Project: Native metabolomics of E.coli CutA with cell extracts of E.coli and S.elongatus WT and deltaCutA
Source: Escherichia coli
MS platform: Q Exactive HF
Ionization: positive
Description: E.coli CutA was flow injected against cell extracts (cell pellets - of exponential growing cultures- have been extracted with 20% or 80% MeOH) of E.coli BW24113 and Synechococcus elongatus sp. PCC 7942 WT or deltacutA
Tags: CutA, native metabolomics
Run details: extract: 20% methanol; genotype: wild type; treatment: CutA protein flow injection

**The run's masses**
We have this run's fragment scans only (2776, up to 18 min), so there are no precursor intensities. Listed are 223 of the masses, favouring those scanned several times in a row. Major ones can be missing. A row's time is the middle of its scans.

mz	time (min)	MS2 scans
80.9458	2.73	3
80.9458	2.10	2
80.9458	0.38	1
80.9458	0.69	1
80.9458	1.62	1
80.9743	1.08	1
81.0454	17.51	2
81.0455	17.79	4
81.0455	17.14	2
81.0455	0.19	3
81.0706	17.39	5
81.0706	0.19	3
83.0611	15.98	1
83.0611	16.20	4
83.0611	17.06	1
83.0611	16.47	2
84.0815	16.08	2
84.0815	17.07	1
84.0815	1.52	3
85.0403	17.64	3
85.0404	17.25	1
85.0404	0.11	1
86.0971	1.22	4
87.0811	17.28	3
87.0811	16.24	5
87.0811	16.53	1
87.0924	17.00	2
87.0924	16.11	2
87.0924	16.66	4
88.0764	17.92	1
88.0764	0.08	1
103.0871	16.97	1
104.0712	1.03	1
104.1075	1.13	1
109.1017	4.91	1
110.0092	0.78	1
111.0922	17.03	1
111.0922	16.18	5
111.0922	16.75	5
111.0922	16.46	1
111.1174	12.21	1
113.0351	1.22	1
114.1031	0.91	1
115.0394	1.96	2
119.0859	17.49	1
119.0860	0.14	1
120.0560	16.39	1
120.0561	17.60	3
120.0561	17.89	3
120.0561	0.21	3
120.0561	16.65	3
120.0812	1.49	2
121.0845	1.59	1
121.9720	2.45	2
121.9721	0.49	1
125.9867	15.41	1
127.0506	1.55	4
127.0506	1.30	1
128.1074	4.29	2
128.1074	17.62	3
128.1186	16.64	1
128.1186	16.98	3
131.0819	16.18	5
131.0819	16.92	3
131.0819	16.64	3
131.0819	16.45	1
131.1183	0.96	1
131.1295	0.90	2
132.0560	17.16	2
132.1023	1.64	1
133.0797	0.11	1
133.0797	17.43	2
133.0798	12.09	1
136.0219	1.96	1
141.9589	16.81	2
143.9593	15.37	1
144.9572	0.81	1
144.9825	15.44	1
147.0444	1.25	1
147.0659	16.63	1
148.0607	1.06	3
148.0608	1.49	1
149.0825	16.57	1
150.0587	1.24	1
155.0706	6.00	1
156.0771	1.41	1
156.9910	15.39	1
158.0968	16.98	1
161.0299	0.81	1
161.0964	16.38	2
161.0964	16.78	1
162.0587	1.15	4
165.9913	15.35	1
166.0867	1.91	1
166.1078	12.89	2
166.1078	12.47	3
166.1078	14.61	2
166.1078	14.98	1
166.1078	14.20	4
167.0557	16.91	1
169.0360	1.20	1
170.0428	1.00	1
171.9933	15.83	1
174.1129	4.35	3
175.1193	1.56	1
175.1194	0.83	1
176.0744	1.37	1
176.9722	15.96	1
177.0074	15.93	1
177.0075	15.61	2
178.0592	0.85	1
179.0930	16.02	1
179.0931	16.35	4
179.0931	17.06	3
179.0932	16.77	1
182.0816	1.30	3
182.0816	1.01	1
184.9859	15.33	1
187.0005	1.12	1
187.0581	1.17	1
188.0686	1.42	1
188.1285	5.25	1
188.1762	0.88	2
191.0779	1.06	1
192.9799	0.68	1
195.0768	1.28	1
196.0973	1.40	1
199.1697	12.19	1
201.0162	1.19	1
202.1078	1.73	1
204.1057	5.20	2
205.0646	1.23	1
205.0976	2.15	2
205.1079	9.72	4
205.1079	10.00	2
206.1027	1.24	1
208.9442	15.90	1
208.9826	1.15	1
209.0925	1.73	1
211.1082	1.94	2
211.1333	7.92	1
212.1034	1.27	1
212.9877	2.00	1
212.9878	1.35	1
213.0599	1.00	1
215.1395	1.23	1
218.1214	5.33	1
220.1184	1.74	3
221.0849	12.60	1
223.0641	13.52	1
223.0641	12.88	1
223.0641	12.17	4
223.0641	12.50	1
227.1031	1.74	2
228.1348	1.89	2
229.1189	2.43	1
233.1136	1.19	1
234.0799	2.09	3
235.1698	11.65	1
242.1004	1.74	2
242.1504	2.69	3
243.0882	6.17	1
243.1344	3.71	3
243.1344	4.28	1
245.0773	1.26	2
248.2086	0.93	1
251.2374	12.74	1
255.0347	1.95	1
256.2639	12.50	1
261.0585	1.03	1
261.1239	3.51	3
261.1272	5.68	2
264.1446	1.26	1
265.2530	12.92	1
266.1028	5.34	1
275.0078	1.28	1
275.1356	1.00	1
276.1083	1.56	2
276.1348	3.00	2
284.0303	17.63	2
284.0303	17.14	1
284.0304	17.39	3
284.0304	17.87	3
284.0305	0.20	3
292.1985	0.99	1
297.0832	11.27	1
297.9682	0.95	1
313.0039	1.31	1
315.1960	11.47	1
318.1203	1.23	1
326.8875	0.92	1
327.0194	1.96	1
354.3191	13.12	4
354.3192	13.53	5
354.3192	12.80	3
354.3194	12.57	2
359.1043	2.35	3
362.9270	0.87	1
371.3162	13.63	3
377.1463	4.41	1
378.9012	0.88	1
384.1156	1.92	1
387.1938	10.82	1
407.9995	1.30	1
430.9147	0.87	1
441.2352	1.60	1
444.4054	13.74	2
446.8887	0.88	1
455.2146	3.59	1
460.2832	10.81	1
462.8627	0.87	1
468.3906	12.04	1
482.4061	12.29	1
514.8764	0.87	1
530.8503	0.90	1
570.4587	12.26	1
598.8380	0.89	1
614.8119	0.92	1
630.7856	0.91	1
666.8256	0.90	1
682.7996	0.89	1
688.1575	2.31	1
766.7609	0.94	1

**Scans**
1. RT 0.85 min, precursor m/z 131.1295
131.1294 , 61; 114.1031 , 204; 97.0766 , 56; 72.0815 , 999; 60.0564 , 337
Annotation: [M+H]+ of C5H14N4: Agmatine, N=C(N)NCCCCN. Estimated probability 0.95.
Possible structures for C5H14N4 [M+H]+ (probability):
  Agmatine, N=C(N)NCCCCN, p=0.95
  something else, p=0.05
Peaks:
  131.1294 C5H15N4+ precursor
  114.1031 C5H12N3+
  72.0815 C4H10N+ from *CCCCN

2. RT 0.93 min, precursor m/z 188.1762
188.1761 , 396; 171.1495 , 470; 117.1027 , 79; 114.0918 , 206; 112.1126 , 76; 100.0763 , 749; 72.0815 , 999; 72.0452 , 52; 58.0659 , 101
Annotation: C9H21N3O, seen as [M+H]+. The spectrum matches N1-Acetylspermidine, CC(=O)NCCCNCCCCN (MSI level 2).
Peaks:
  188.1761 C9H22N3O+ precursor
  171.1495 C9H19N2O+
  117.1027 C5H13N2O+ from *NCCCNC(C)=O
  114.0918 C6H12NO+
  112.1126 C7H14N+
  100.0763 C5H10NO+ from *CCCNC(C)=O
  72.0815 C4H10N+ from *CCCCN
  72.0452 C3H6NO+
  58.0659 C3H8N+

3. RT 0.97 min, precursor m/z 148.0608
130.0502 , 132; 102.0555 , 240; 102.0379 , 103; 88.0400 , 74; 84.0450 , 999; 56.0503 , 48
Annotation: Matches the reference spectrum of glutamic acid. Formula C5H9NO4, ion [M+H]+, structure NC(CCC(=O)O)C(=O)O.
Peaks:
  130.0502 C5H8NO3+
  102.0555 C4H8NO2+
  84.0450 C4H6NO+
  56.0503 C3H6N+

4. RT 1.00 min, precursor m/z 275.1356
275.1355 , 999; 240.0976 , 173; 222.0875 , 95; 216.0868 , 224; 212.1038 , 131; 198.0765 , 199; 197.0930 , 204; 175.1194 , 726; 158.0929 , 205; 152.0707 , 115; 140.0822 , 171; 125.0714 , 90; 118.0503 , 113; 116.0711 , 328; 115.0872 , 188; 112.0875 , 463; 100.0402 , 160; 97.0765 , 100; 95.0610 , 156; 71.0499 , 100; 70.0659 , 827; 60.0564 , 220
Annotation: Tentatively 5-carbamimidamido-2-(3-carboxypropanoylamino)pentanoic acid, NC(N)=NCCCC(NC(=O)CCC(=O)O)C(=O)O or a related isomer (C10H18N4O5, [M+H]+). Estimated probability 0.54.
Possible structures for C10H18N4O5 [M+H]+ (probability):
  5-carbamimidamido-2-(3-carboxypropanoylamino)pentanoic acid, NC(N)=NCCCC(NC(=O)CCC(=O)O)C(=O)O, p=0.12
  something else, p=0.88
Peaks:
  275.1355 C10H19N4O5+ precursor
  222.0875 C10H12N3O3+
  216.0868 C9H14NO5+
  212.1038 C9H14N3O3+
  198.0765 C9H12NO4+
  197.0930 C9H13N2O3+
  175.1194 C6H15N4O2+
  158.0929 C6H12N3O2+
  152.0707 C8H10NO2+
  140.0822 C6H10N3O+
  125.0714 C6H9N2O+
  118.0503 C4H8NO3+
  116.0711 C5H10NO2+
  115.0872 C5H11N2O+
  112.0875 C5H10N3+
  100.0402 C4H6NO2+
  97.0765 C5H9N2+
  95.0610 C5H7N2+
  71.0499 C4H7O+
  70.0659 C4H8N+

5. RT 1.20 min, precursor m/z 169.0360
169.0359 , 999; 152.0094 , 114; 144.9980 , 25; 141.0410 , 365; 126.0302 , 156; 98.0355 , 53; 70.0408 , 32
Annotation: Putatively Uric acid (C5H4N4O3, [M+H]+): O=c1[nH]c(=O)c2[nH]c(=O)[nH]c2[nH]1.
Peaks:
  169.0359 C5H5N4O3+ precursor
  141.0410 C4H5N4O2+
  126.0302 C4H4N3O2+
  98.0355 C3H4N3O+

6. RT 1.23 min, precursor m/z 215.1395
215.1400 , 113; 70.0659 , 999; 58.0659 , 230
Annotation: [M+H]+ of C10H18N2O3; probably H-Pro-Val-OH, CC(C)C(NC(=O)C1CCCN1)C(=O)O or a near isomer. Estimated probability 0.76.
Peaks:
  215.1400 C10H19N2O3+ precursor
  70.0659 C4H8N+
  58.0659 C3H8N+

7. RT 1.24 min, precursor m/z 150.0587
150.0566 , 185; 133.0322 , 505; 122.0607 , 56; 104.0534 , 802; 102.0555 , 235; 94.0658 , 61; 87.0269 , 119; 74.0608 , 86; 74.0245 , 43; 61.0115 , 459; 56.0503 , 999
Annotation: Neutral formula C5H11NO2S ([M+H]+); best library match Methionine, SMILES CSCCC(N)C(=O)O.
Peaks:
  133.0322 C5H9O2S+
  104.0534 C4H10NS+
  102.0555 C4H8NO2+
  87.0269 C4H7S+
  74.0608 C3H8NO+
  74.0245 C2H4NO2+
  61.0115 C2H5S+
  56.0503 C3H6N+

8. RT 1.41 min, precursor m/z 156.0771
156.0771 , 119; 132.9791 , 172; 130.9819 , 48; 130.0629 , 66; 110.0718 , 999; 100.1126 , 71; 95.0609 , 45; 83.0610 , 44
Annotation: [M+H]+ of C6H9N3O2; probably histidine, NC(Cc1c[nH]cn1)C(=O)O or a near isomer. Estimated probability 0.75. Class: Carboxylic acids and derivatives.
Possible structures for C6H9N3O2 [M+H]+ (probability):
  histidine, NC(Cc1c[nH]cn1)C(=O)O, p=0.44
  something else, p=0.56
Peaks:
  156.0771 C6H10N3O2+ precursor
  110.0718 C5H8N3+
  95.0609 C5H7N2+
  83.0610 C4H7N2+

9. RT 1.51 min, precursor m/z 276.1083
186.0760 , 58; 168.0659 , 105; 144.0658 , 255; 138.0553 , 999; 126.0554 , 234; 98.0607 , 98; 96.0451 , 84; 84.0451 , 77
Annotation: Likely N-Acetylmuramic Acid, CC(=O)NC1C(O)OC(CO)C(O)C1OC(C)C(=O)O (C11H19NO8, [M+H-H2O]+). Estimated probability 0.77. Class: Organooxygen compounds.
Possible structures (probability):
  N-Acetylmuramic Acid, CC(=O)NC1C(O)OC(CO)C(O)C1OC(C)C(=O)O as [M+H-H2O]+, p=0.77
  CC(O)=NC1C2OCC(O2)C(O)C1OC(C)C(=O)O as [M+H]+, p=0.13
  something else, p=0.10
Peaks:
  186.0760 C8H12NO4+
  168.0659 C8H10NO3+
  144.0658 C6H10NO3+
  138.0553 C7H8NO2+
  126.0554 C6H8NO2+
  98.0607 C5H8NO+
  96.0451 C5H6NO+
  84.0451 C4H6NO+

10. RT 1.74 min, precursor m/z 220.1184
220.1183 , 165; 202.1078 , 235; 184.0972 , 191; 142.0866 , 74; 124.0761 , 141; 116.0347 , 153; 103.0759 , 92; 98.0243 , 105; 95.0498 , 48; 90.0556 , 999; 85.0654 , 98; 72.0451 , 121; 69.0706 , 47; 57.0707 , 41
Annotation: C9H17NO5, seen as [M+H]+. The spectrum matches pantothenic acid, CC(C)(CO)C(O)C(=O)NCCC(=O)O (MSI level 2).
Peaks:
  220.1183 C9H18NO5+ precursor
  202.1078 C9H16NO4+
  184.0972 C9H14NO3+
  142.0866 C7H12NO2+
  124.0761 C7H10NO+
  116.0347 C4H6NO3+ from *C(=O)NCCC(=O)O
  103.0759 C5H11O2+ from *C(O)C(C)(C)CO
  98.0243 C4H4NO2+
  95.0498 C6H7O+
  90.0556 C3H8NO2+
  85.0654 C5H9O+
  72.0451 C3H6NO+
  69.0706 C5H9+
  57.0707 C4H9+

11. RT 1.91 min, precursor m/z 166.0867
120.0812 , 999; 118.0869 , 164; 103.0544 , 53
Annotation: [M+H]+ of C9H11NO2: Phenylalanine, NC(Cc1ccccc1)C(=O)O. Estimated probability 0.91.
Possible structures for C9H11NO2 [M+H]+ (probability):
  Phenylalanine, NC(Cc1ccccc1)C(=O)O, p=0.91
  something else, p=0.09
Peaks:
  120.0812 C8H10N+ phenylalanine immonium
  103.0544 C8H7+

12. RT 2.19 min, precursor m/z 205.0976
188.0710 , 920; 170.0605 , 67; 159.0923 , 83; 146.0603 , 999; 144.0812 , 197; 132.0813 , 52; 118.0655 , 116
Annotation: C11H12N2O2, seen as [M+H]+. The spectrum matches Tryptophan, NC(Cc1c[nH]c2ccccc12)C(=O)O (MSI level 2). Alternative with the same formula: O=C(O)CNCc1c[nH]c2ccccc12.
Peaks:
  188.0710 C11H10NO2+
  170.0605 C11H8NO+
  159.0923 C10H11N2+
  146.0603 C9H8NO+
  144.0812 C10H10N+
  132.0813 C9H10N+
  118.0655 C8H8N+

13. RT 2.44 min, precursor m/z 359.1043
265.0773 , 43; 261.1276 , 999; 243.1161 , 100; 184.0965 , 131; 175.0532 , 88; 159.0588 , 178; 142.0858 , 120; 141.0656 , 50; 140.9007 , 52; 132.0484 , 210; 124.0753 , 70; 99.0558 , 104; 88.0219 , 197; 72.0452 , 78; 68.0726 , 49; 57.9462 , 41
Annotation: Likely Phosphopantetheine, CC(C)(COP(=O)(O)O)C(O)C(=O)NCCC(=O)NCCS (C11H23N2O7PS, [M+H]+). Estimated probability 0.79.
Possible structures for C11H23N2O7PS [M+H]+ (probability):
  Phosphopantetheine, CC(C)(COP(=O)(O)O)C(O)C(=O)NCCC(=O)NCCS, p=0.79
  something else, p=0.21
Peaks:
  265.0773 C9H18N2O3PS+
  261.1276 C11H21N2O3S+ from *CC(C)(C)C(O)C(=O)NCCC(=O)NCCS
  175.0532 C7H12O3P+
  159.0588 C6H11N2OS+
  142.0858 C7H12NO2+
  141.0656 C6H9N2O2+
  132.0484 C5H10NOS+ from *CCC(=O)NCCS
  124.0753 C7H10NO+
  99.0558 C4H7N2O+
  88.0219 C3H6NS+
  72.0452 C3H6NO+

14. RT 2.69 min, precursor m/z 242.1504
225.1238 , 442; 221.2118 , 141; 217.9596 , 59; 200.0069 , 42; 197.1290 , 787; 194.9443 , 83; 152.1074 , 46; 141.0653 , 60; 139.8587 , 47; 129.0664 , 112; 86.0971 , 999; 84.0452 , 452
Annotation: Tentatively CC(C)CC1NC(=O)C(CCC(N)=O)NC1=O or a related isomer (C11H19N3O3, [M+H]+). Estimated probability 0.63.
Peaks:
  225.1238 C11H17N2O3+
  197.1290 C10H17N2O2+
  152.1074 C9H14NO+
  129.0664 C5H9N2O2+
  86.0971 C5H12N+
  84.0452 C4H6NO+

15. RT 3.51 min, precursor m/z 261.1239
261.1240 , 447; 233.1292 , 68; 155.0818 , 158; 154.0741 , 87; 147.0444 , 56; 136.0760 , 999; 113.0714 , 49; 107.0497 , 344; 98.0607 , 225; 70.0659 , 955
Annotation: [M+H]+, C14H16N2O3, O=C1C(Cc2ccc(O)cc2)N=C(O)C2CCCN12, cyclo(tyrosyl-prolyl) [level 2].
Peaks:
  261.1240 C14H17N2O3+ precursor
  233.1292 C13H17N2O2+
  155.0818 C7H11N2O2+ from *C1N=C(O)C2CCCN2C1=O
  147.0444 C9H7O2+
  136.0760 C8H10NO+ tyrosine immonium
  113.0714 C5H9N2O+
  107.0497 C7H7O+ hydroxybenzyl
  98.0607 C5H8NO+
  70.0659 C4H8N+ pyrrolinium (proline/pyrrolidine immonium)

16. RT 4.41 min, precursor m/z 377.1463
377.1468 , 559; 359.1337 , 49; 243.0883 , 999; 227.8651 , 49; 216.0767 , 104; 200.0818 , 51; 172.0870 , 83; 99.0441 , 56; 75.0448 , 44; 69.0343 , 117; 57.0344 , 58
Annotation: [M+H]+, C17H20N4O6, Cc1cc2nc3c(=O)[nH]c(=O)nc-3n(CC(O)C(O)C(O)CO)c2cc1C, Riboflavin [level 2].
Peaks:
  377.1468 C17H21N4O6+ precursor
  243.0883 C12H11N4O2+ from *n1c2nc(=O)[nH]c(=O)c-2nc2cc(C)c(C)cc21
  216.0767 C11H10N3O2+
  200.0818 C11H10N3O+
  172.0870 C10H10N3+
  99.0441 C5H7O2+
  75.0448 C3H7O2+
  69.0343 C4H5O+
  57.0344 C3H5O+

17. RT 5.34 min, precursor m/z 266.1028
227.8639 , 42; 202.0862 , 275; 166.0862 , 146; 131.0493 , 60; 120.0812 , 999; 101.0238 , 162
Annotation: Likely N-succinyl-phenylalanine, O=C(O)CCC(=O)NC(Cc1ccccc1)C(=O)O (C13H15NO5, [M+H]+). Estimated probability 0.74.
Possible structures for C13H15NO5 [M+H]+ (probability):
  N-succinyl-phenylalanine, O=C(O)CCC(=O)NC(Cc1ccccc1)C(=O)O, p=0.74
  something else, p=0.26
Peaks:
  202.0862 C12H12NO2+
  166.0862 C9H12NO2+ from *NC(Cc1ccccc1)C(=O)O
  131.0493 C9H7O+
  120.0812 C8H10N+ phenylalanine immonium
  101.0238 C4H5O3+ from *C(=O)CCC(=O)O

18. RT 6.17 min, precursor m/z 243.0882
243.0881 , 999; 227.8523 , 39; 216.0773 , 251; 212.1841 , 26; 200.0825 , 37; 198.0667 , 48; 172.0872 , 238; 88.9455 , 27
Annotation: [M+H]+ of C12H10N4O2: lumichrome, Cc1cc2nc3[nH]c(=O)[nH]c(=O)c3nc2cc1C. Estimated probability 0.93.
Possible structures for C12H10N4O2 [M+H]+ (probability):
  lumichrome, Cc1cc2nc3[nH]c(=O)[nH]c(=O)c3nc2cc1C, p=0.93
  something else, p=0.07
Peaks:
  243.0881 C12H11N4O2+ precursor
  216.0773 C11H10N3O2+
  200.0825 C11H10N3O+
  198.0667 C11H8N3O+
  172.0872 C10H10N3+

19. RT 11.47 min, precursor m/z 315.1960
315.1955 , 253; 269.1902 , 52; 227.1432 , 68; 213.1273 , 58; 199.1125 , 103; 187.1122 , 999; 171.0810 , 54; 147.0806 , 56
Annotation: Putatively 1,4a-dimethyl-9-oxo-7-propan-2-yl-3,4,10,10a-tetrahydro-2H-phenanthrene-1-carboxylic acid (C20H26O3, [M+H]+): O=C(O)C1(C)CCCC2(C)c3ccc(C(C)C)cc3C(=O)CC12.
Peaks:
  315.1955 C20H27O3+ precursor
  269.1902 C19H25O+
  227.1432 C16H19O+
  213.1273 C15H17O+
  199.1125 C14H15O+
  187.1122 C13H15O+
  171.0810 C12H11O+
  147.0806 C10H11O+

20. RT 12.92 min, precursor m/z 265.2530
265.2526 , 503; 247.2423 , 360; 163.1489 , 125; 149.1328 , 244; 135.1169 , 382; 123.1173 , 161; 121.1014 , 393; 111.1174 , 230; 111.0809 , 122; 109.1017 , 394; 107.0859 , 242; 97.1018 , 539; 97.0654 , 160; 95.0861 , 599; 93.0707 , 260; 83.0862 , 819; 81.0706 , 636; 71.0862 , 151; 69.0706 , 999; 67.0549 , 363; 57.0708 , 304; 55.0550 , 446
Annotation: FA 18:1, C18H34O2, [M+H-H2O]+ (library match).
Peaks:
  265.2526 C18H33O+ precursor
  247.2423 C18H31+
  163.1489 C12H19+
  149.1328 C11H17+
  135.1169 C10H15+
  123.1173 C9H15+
  121.1014 C9H13+
  111.1174 C8H15+
  111.0809 C7H11O+
  109.1017 C8H13+
  107.0859 C8H11+
  97.1018 C7H13+
  97.0654 C6H9O+
  95.0861 C7H11+
  93.0707 C7H9+
  83.0862 C6H11+
  81.0706 C6H9+
  71.0862 C5H11+
  69.0706 C5H9+
  67.0549 C5H7+
  57.0708 C4H9+
  55.0550 C4H7+

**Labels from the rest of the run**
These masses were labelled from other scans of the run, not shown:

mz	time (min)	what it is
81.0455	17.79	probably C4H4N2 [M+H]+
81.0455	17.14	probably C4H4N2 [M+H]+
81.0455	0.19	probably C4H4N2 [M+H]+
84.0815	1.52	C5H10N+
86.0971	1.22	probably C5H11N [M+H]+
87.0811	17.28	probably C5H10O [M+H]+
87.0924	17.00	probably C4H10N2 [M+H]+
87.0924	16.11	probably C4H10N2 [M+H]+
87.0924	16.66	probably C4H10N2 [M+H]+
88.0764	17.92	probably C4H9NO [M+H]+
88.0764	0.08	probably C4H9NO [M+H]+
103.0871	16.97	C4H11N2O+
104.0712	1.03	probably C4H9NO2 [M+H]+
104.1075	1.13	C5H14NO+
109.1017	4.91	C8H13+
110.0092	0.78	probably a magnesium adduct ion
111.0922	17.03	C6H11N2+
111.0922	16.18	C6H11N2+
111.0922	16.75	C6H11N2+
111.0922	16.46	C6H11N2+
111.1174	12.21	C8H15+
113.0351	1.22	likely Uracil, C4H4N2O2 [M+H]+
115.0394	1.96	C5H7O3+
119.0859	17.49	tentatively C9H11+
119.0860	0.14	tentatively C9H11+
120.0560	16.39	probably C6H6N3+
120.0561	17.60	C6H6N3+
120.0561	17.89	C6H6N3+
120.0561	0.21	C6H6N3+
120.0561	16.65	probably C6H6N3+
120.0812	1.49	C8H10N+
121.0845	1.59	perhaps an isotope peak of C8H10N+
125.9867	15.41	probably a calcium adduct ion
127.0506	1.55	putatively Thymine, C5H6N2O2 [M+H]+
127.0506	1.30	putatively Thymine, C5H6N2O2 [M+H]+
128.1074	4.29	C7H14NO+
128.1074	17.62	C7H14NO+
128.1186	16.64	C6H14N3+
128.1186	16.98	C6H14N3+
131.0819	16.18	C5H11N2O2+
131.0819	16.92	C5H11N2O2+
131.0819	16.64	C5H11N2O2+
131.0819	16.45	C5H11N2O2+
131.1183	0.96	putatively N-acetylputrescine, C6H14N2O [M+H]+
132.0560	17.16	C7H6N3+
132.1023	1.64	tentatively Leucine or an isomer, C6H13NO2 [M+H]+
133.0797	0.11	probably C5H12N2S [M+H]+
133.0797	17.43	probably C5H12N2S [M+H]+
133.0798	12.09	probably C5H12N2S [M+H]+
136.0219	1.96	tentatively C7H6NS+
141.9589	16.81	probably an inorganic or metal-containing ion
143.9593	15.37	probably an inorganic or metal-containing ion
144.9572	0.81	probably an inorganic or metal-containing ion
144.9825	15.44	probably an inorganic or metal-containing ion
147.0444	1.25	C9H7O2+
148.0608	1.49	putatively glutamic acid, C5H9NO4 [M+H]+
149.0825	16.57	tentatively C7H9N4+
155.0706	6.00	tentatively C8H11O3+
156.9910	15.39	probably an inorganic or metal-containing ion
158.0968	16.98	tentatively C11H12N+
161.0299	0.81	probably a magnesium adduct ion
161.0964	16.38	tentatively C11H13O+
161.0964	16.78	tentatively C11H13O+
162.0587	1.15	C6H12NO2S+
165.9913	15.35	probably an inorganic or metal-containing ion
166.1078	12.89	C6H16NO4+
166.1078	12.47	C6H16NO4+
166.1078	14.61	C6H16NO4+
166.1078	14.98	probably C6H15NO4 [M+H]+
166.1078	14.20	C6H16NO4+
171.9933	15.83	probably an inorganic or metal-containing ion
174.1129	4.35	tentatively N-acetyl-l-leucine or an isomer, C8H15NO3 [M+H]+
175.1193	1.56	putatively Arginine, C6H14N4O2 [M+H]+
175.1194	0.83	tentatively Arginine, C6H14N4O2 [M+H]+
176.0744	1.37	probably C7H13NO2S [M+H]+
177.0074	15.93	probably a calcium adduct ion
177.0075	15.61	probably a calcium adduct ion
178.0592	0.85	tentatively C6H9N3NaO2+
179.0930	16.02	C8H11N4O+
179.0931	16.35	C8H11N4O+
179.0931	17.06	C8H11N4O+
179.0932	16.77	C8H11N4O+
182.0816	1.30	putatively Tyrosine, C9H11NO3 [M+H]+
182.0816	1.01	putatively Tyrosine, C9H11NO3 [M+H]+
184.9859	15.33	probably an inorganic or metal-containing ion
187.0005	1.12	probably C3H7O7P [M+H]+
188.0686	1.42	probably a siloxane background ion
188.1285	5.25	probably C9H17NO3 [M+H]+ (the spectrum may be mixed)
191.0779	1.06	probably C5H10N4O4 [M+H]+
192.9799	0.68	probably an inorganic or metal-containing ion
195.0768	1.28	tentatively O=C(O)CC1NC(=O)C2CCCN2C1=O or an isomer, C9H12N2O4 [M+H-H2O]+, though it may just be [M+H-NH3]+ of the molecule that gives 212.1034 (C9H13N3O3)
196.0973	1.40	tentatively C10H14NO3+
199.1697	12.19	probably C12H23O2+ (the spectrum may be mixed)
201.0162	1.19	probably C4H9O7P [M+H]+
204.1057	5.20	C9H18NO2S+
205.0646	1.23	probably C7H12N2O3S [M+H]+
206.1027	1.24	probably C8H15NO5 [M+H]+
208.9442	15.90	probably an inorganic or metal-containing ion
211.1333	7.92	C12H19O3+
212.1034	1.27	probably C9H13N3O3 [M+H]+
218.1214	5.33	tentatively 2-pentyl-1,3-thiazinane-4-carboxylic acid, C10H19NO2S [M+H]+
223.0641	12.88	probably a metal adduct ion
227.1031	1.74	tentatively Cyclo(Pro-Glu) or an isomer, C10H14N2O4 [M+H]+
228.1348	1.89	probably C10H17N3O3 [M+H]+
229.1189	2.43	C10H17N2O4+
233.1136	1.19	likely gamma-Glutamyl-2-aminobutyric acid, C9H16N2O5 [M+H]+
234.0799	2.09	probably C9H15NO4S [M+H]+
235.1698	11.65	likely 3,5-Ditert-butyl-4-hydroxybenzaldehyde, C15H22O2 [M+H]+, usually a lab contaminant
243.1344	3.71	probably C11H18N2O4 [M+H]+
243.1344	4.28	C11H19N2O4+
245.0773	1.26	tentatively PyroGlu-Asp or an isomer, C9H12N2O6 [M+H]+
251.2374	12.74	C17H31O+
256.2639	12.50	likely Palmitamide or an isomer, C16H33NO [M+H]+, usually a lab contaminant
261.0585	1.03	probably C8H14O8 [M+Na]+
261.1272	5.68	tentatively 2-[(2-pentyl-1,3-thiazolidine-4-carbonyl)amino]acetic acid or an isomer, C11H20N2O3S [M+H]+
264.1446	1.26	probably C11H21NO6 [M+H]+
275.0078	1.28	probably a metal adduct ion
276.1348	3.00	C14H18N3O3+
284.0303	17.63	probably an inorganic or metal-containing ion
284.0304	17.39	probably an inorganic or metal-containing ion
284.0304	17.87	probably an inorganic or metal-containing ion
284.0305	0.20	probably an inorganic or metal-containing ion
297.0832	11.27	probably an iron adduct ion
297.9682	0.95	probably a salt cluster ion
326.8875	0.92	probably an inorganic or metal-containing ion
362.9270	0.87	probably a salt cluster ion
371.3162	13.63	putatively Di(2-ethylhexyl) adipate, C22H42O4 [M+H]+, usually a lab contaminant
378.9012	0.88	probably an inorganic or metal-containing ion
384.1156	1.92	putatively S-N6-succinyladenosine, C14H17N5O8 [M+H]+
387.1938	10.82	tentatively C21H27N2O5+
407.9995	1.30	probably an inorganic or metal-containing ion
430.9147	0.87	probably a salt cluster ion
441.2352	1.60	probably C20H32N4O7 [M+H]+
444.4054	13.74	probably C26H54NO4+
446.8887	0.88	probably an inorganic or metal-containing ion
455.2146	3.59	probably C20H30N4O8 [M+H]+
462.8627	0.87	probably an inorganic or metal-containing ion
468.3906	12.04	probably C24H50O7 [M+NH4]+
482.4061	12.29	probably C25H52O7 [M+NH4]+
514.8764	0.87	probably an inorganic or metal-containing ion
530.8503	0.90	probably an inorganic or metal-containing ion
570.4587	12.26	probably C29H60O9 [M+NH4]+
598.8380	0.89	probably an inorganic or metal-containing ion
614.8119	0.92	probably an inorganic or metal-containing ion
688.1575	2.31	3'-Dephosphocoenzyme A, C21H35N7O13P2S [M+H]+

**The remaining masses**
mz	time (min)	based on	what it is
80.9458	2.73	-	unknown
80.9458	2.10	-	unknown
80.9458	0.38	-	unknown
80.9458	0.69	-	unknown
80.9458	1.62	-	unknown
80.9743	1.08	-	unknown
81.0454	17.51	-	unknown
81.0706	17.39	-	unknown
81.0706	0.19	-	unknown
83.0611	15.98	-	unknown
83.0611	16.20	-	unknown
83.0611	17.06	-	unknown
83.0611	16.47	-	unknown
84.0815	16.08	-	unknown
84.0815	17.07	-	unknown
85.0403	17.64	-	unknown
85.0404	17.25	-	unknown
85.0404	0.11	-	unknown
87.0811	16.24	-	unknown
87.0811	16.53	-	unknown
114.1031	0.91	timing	probably [M+H-NH3]+ of the molecule that gives 131.1295 (Agmatine)
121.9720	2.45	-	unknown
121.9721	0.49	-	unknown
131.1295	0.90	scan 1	Agmatine, C5H14N4 [M+H]+
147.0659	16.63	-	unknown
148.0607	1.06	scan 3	putatively glutamic acid, C5H9NO4 [M+H]+
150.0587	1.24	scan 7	putatively Methionine, C5H11NO2S [M+H]+
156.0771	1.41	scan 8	likely histidine or an isomer, C6H9N3O2 [M+H]+
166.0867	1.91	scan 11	Phenylalanine, C9H11NO2 [M+H]+
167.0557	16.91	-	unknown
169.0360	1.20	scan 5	putatively Uric acid, C5H4N4O3 [M+H]+
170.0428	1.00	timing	probably [M+Na]+ of the molecule that gives 148.0607 (putatively glutamic acid)
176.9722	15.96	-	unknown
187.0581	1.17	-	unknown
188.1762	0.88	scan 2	putatively N1-Acetylspermidine, C9H21N3O [M+H]+
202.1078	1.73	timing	probably [M+H-H2O]+ of the molecule that gives 220.1184 (putatively pantothenic acid)
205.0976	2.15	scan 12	putatively Tryptophan or an isomer, C11H12N2O2 [M+H]+
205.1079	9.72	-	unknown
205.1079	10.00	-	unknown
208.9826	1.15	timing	probably [M+Na]+ of the molecule that gives 187.0005 (C3H7O7P)
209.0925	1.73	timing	probably [M+H-H2O]+ of the molecule that gives 227.1031 (tentatively Cyclo(Pro-Glu) or an isomer)
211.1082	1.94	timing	probably [M+H-NH3]+ of the molecule that gives 228.1348 (C10H17N3O3)
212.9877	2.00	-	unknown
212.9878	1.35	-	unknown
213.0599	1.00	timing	probably [M+Na]+ of the molecule that gives 191.0779 (C5H10N4O4)
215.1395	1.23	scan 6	likely H-Pro-Val-OH or an isomer, C10H18N2O3 [M+H]+
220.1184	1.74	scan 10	putatively pantothenic acid, C9H17NO5 [M+H]+
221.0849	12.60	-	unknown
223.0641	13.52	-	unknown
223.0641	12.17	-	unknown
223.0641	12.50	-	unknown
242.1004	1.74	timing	probably [M+Na]+ of the molecule that gives 220.1184 (putatively pantothenic acid)
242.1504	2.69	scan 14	tentatively CC(C)CC1NC(=O)C(CCC(N)=O)NC1=O or an isomer, C11H19N3O3 [M+H]+
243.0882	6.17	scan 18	lumichrome, C12H10N4O2 [M+H]+
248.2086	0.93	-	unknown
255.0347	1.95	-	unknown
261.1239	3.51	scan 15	putatively cyclo(tyrosyl-prolyl), C14H16N2O3 [M+H]+
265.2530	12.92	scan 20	putatively FA 18:1, C18H34O2 [M+H-H2O]+
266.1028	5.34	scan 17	likely N-succinyl-phenylalanine, C13H15NO5 [M+H]+
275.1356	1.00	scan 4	tentatively 5-carbamimidamido-2-(3-carboxypropanoylamino)pentanoic acid or an isomer, C10H18N4O5 [M+H]+
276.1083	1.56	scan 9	likely N-Acetylmuramic Acid, C11H19NO8 [M+H-H2O]+
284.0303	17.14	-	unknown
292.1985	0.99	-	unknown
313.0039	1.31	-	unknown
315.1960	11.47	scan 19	putatively 1,4a-dimethyl-9-oxo-7-propan-2-yl-3,4,10,10a-tetrahydro-2H-phenanthrene-1-carboxylic acid, C20H26O3 [M+H]+
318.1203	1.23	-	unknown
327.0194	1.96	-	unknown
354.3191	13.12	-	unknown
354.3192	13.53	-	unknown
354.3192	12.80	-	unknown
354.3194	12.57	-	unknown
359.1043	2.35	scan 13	likely Phosphopantetheine, C11H23N2O7PS [M+H]+
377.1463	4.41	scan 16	putatively Riboflavin, C17H20N4O6 [M+H]+
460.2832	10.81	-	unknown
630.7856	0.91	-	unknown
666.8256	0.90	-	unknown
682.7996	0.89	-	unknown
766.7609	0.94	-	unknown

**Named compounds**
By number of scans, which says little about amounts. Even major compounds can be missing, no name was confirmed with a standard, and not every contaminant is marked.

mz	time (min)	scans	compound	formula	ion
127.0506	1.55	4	putatively Thymine	C5H6N2O2	[M+H]+
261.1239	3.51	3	putatively cyclo(tyrosyl-prolyl)	C14H16N2O3	[M+H]+
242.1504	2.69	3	tentatively CC(C)CC1NC(=O)C(CCC(N)=O)NC1=O or an isomer	C11H19N3O3	[M+H]+
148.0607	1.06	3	putatively glutamic acid	C5H9NO4	[M+H]+
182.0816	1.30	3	putatively Tyrosine	C9H11NO3	[M+H]+
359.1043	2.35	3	likely Phosphopantetheine	C11H23N2O7PS	[M+H]+
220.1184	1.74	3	putatively pantothenic acid	C9H17NO5	[M+H]+
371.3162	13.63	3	putatively Di(2-ethylhexyl) adipate, usually a lab contaminant	C22H42O4	[M+H]+
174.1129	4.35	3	tentatively N-acetyl-l-leucine or an isomer	C8H15NO3	[M+H]+
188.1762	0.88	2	putatively N1-Acetylspermidine	C9H21N3O	[M+H]+
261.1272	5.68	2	tentatively 2-[(2-pentyl-1,3-thiazolidine-4-carbonyl)amino]acetic acid or an isomer	C11H20N2O3S	[M+H]+
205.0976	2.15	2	putatively Tryptophan or an isomer	C11H12N2O2	[M+H]+
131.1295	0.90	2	Agmatine	C5H14N4	[M+H]+
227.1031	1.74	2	tentatively Cyclo(Pro-Glu) or an isomer	C10H14N2O4	[M+H]+
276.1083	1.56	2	likely N-Acetylmuramic Acid	C11H19NO8	[M+H-H2O]+
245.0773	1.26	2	tentatively PyroGlu-Asp or an isomer	C9H12N2O6	[M+H]+
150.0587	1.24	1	putatively Methionine	C5H11NO2S	[M+H]+
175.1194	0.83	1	tentatively Arginine	C6H14N4O2	[M+H]+
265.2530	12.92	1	putatively FA 18:1	C18H34O2	[M+H-H2O]+
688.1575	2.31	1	3'-Dephosphocoenzyme A	C21H35N7O13P2S	[M+H]+
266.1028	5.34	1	likely N-succinyl-phenylalanine	C13H15NO5	[M+H]+
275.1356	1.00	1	tentatively 5-carbamimidamido-2-(3-carboxypropanoylamino)pentanoic acid or an isomer	C10H18N4O5	[M+H]+
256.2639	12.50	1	likely Palmitamide or an isomer, usually a lab contaminant	C16H33NO	[M+H]+
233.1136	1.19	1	likely gamma-Glutamyl-2-aminobutyric acid	C9H16N2O5	[M+H]+
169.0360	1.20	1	putatively Uric acid	C5H4N4O3	[M+H]+
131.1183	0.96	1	putatively N-acetylputrescine	C6H14N2O	[M+H]+
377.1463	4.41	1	putatively Riboflavin	C17H20N4O6	[M+H]+
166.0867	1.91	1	Phenylalanine	C9H11NO2	[M+H]+
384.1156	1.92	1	putatively S-N6-succinyladenosine	C14H17N5O8	[M+H]+
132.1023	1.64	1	tentatively Leucine or an isomer	C6H13NO2	[M+H]+
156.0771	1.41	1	likely histidine or an isomer	C6H9N3O2	[M+H]+
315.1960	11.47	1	putatively 1,4a-dimethyl-9-oxo-7-propan-2-yl-3,4,10,10a-tetrahydro-2H-phenanthrene-1-carboxylic acid	C20H26O3	[M+H]+
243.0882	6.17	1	lumichrome	C12H10N4O2	[M+H]+
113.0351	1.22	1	likely Uracil	C4H4N2O2	[M+H]+
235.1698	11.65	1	likely 3,5-Ditert-butyl-4-hydroxybenzaldehyde, usually a lab contaminant	C15H22O2	[M+H]+
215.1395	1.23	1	likely H-Pro-Val-OH or an isomer	C10H18N2O3	[M+H]+
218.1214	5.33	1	tentatively 2-pentyl-1,3-thiazinane-4-carboxylic acid	C10H19NO2S	[M+H]+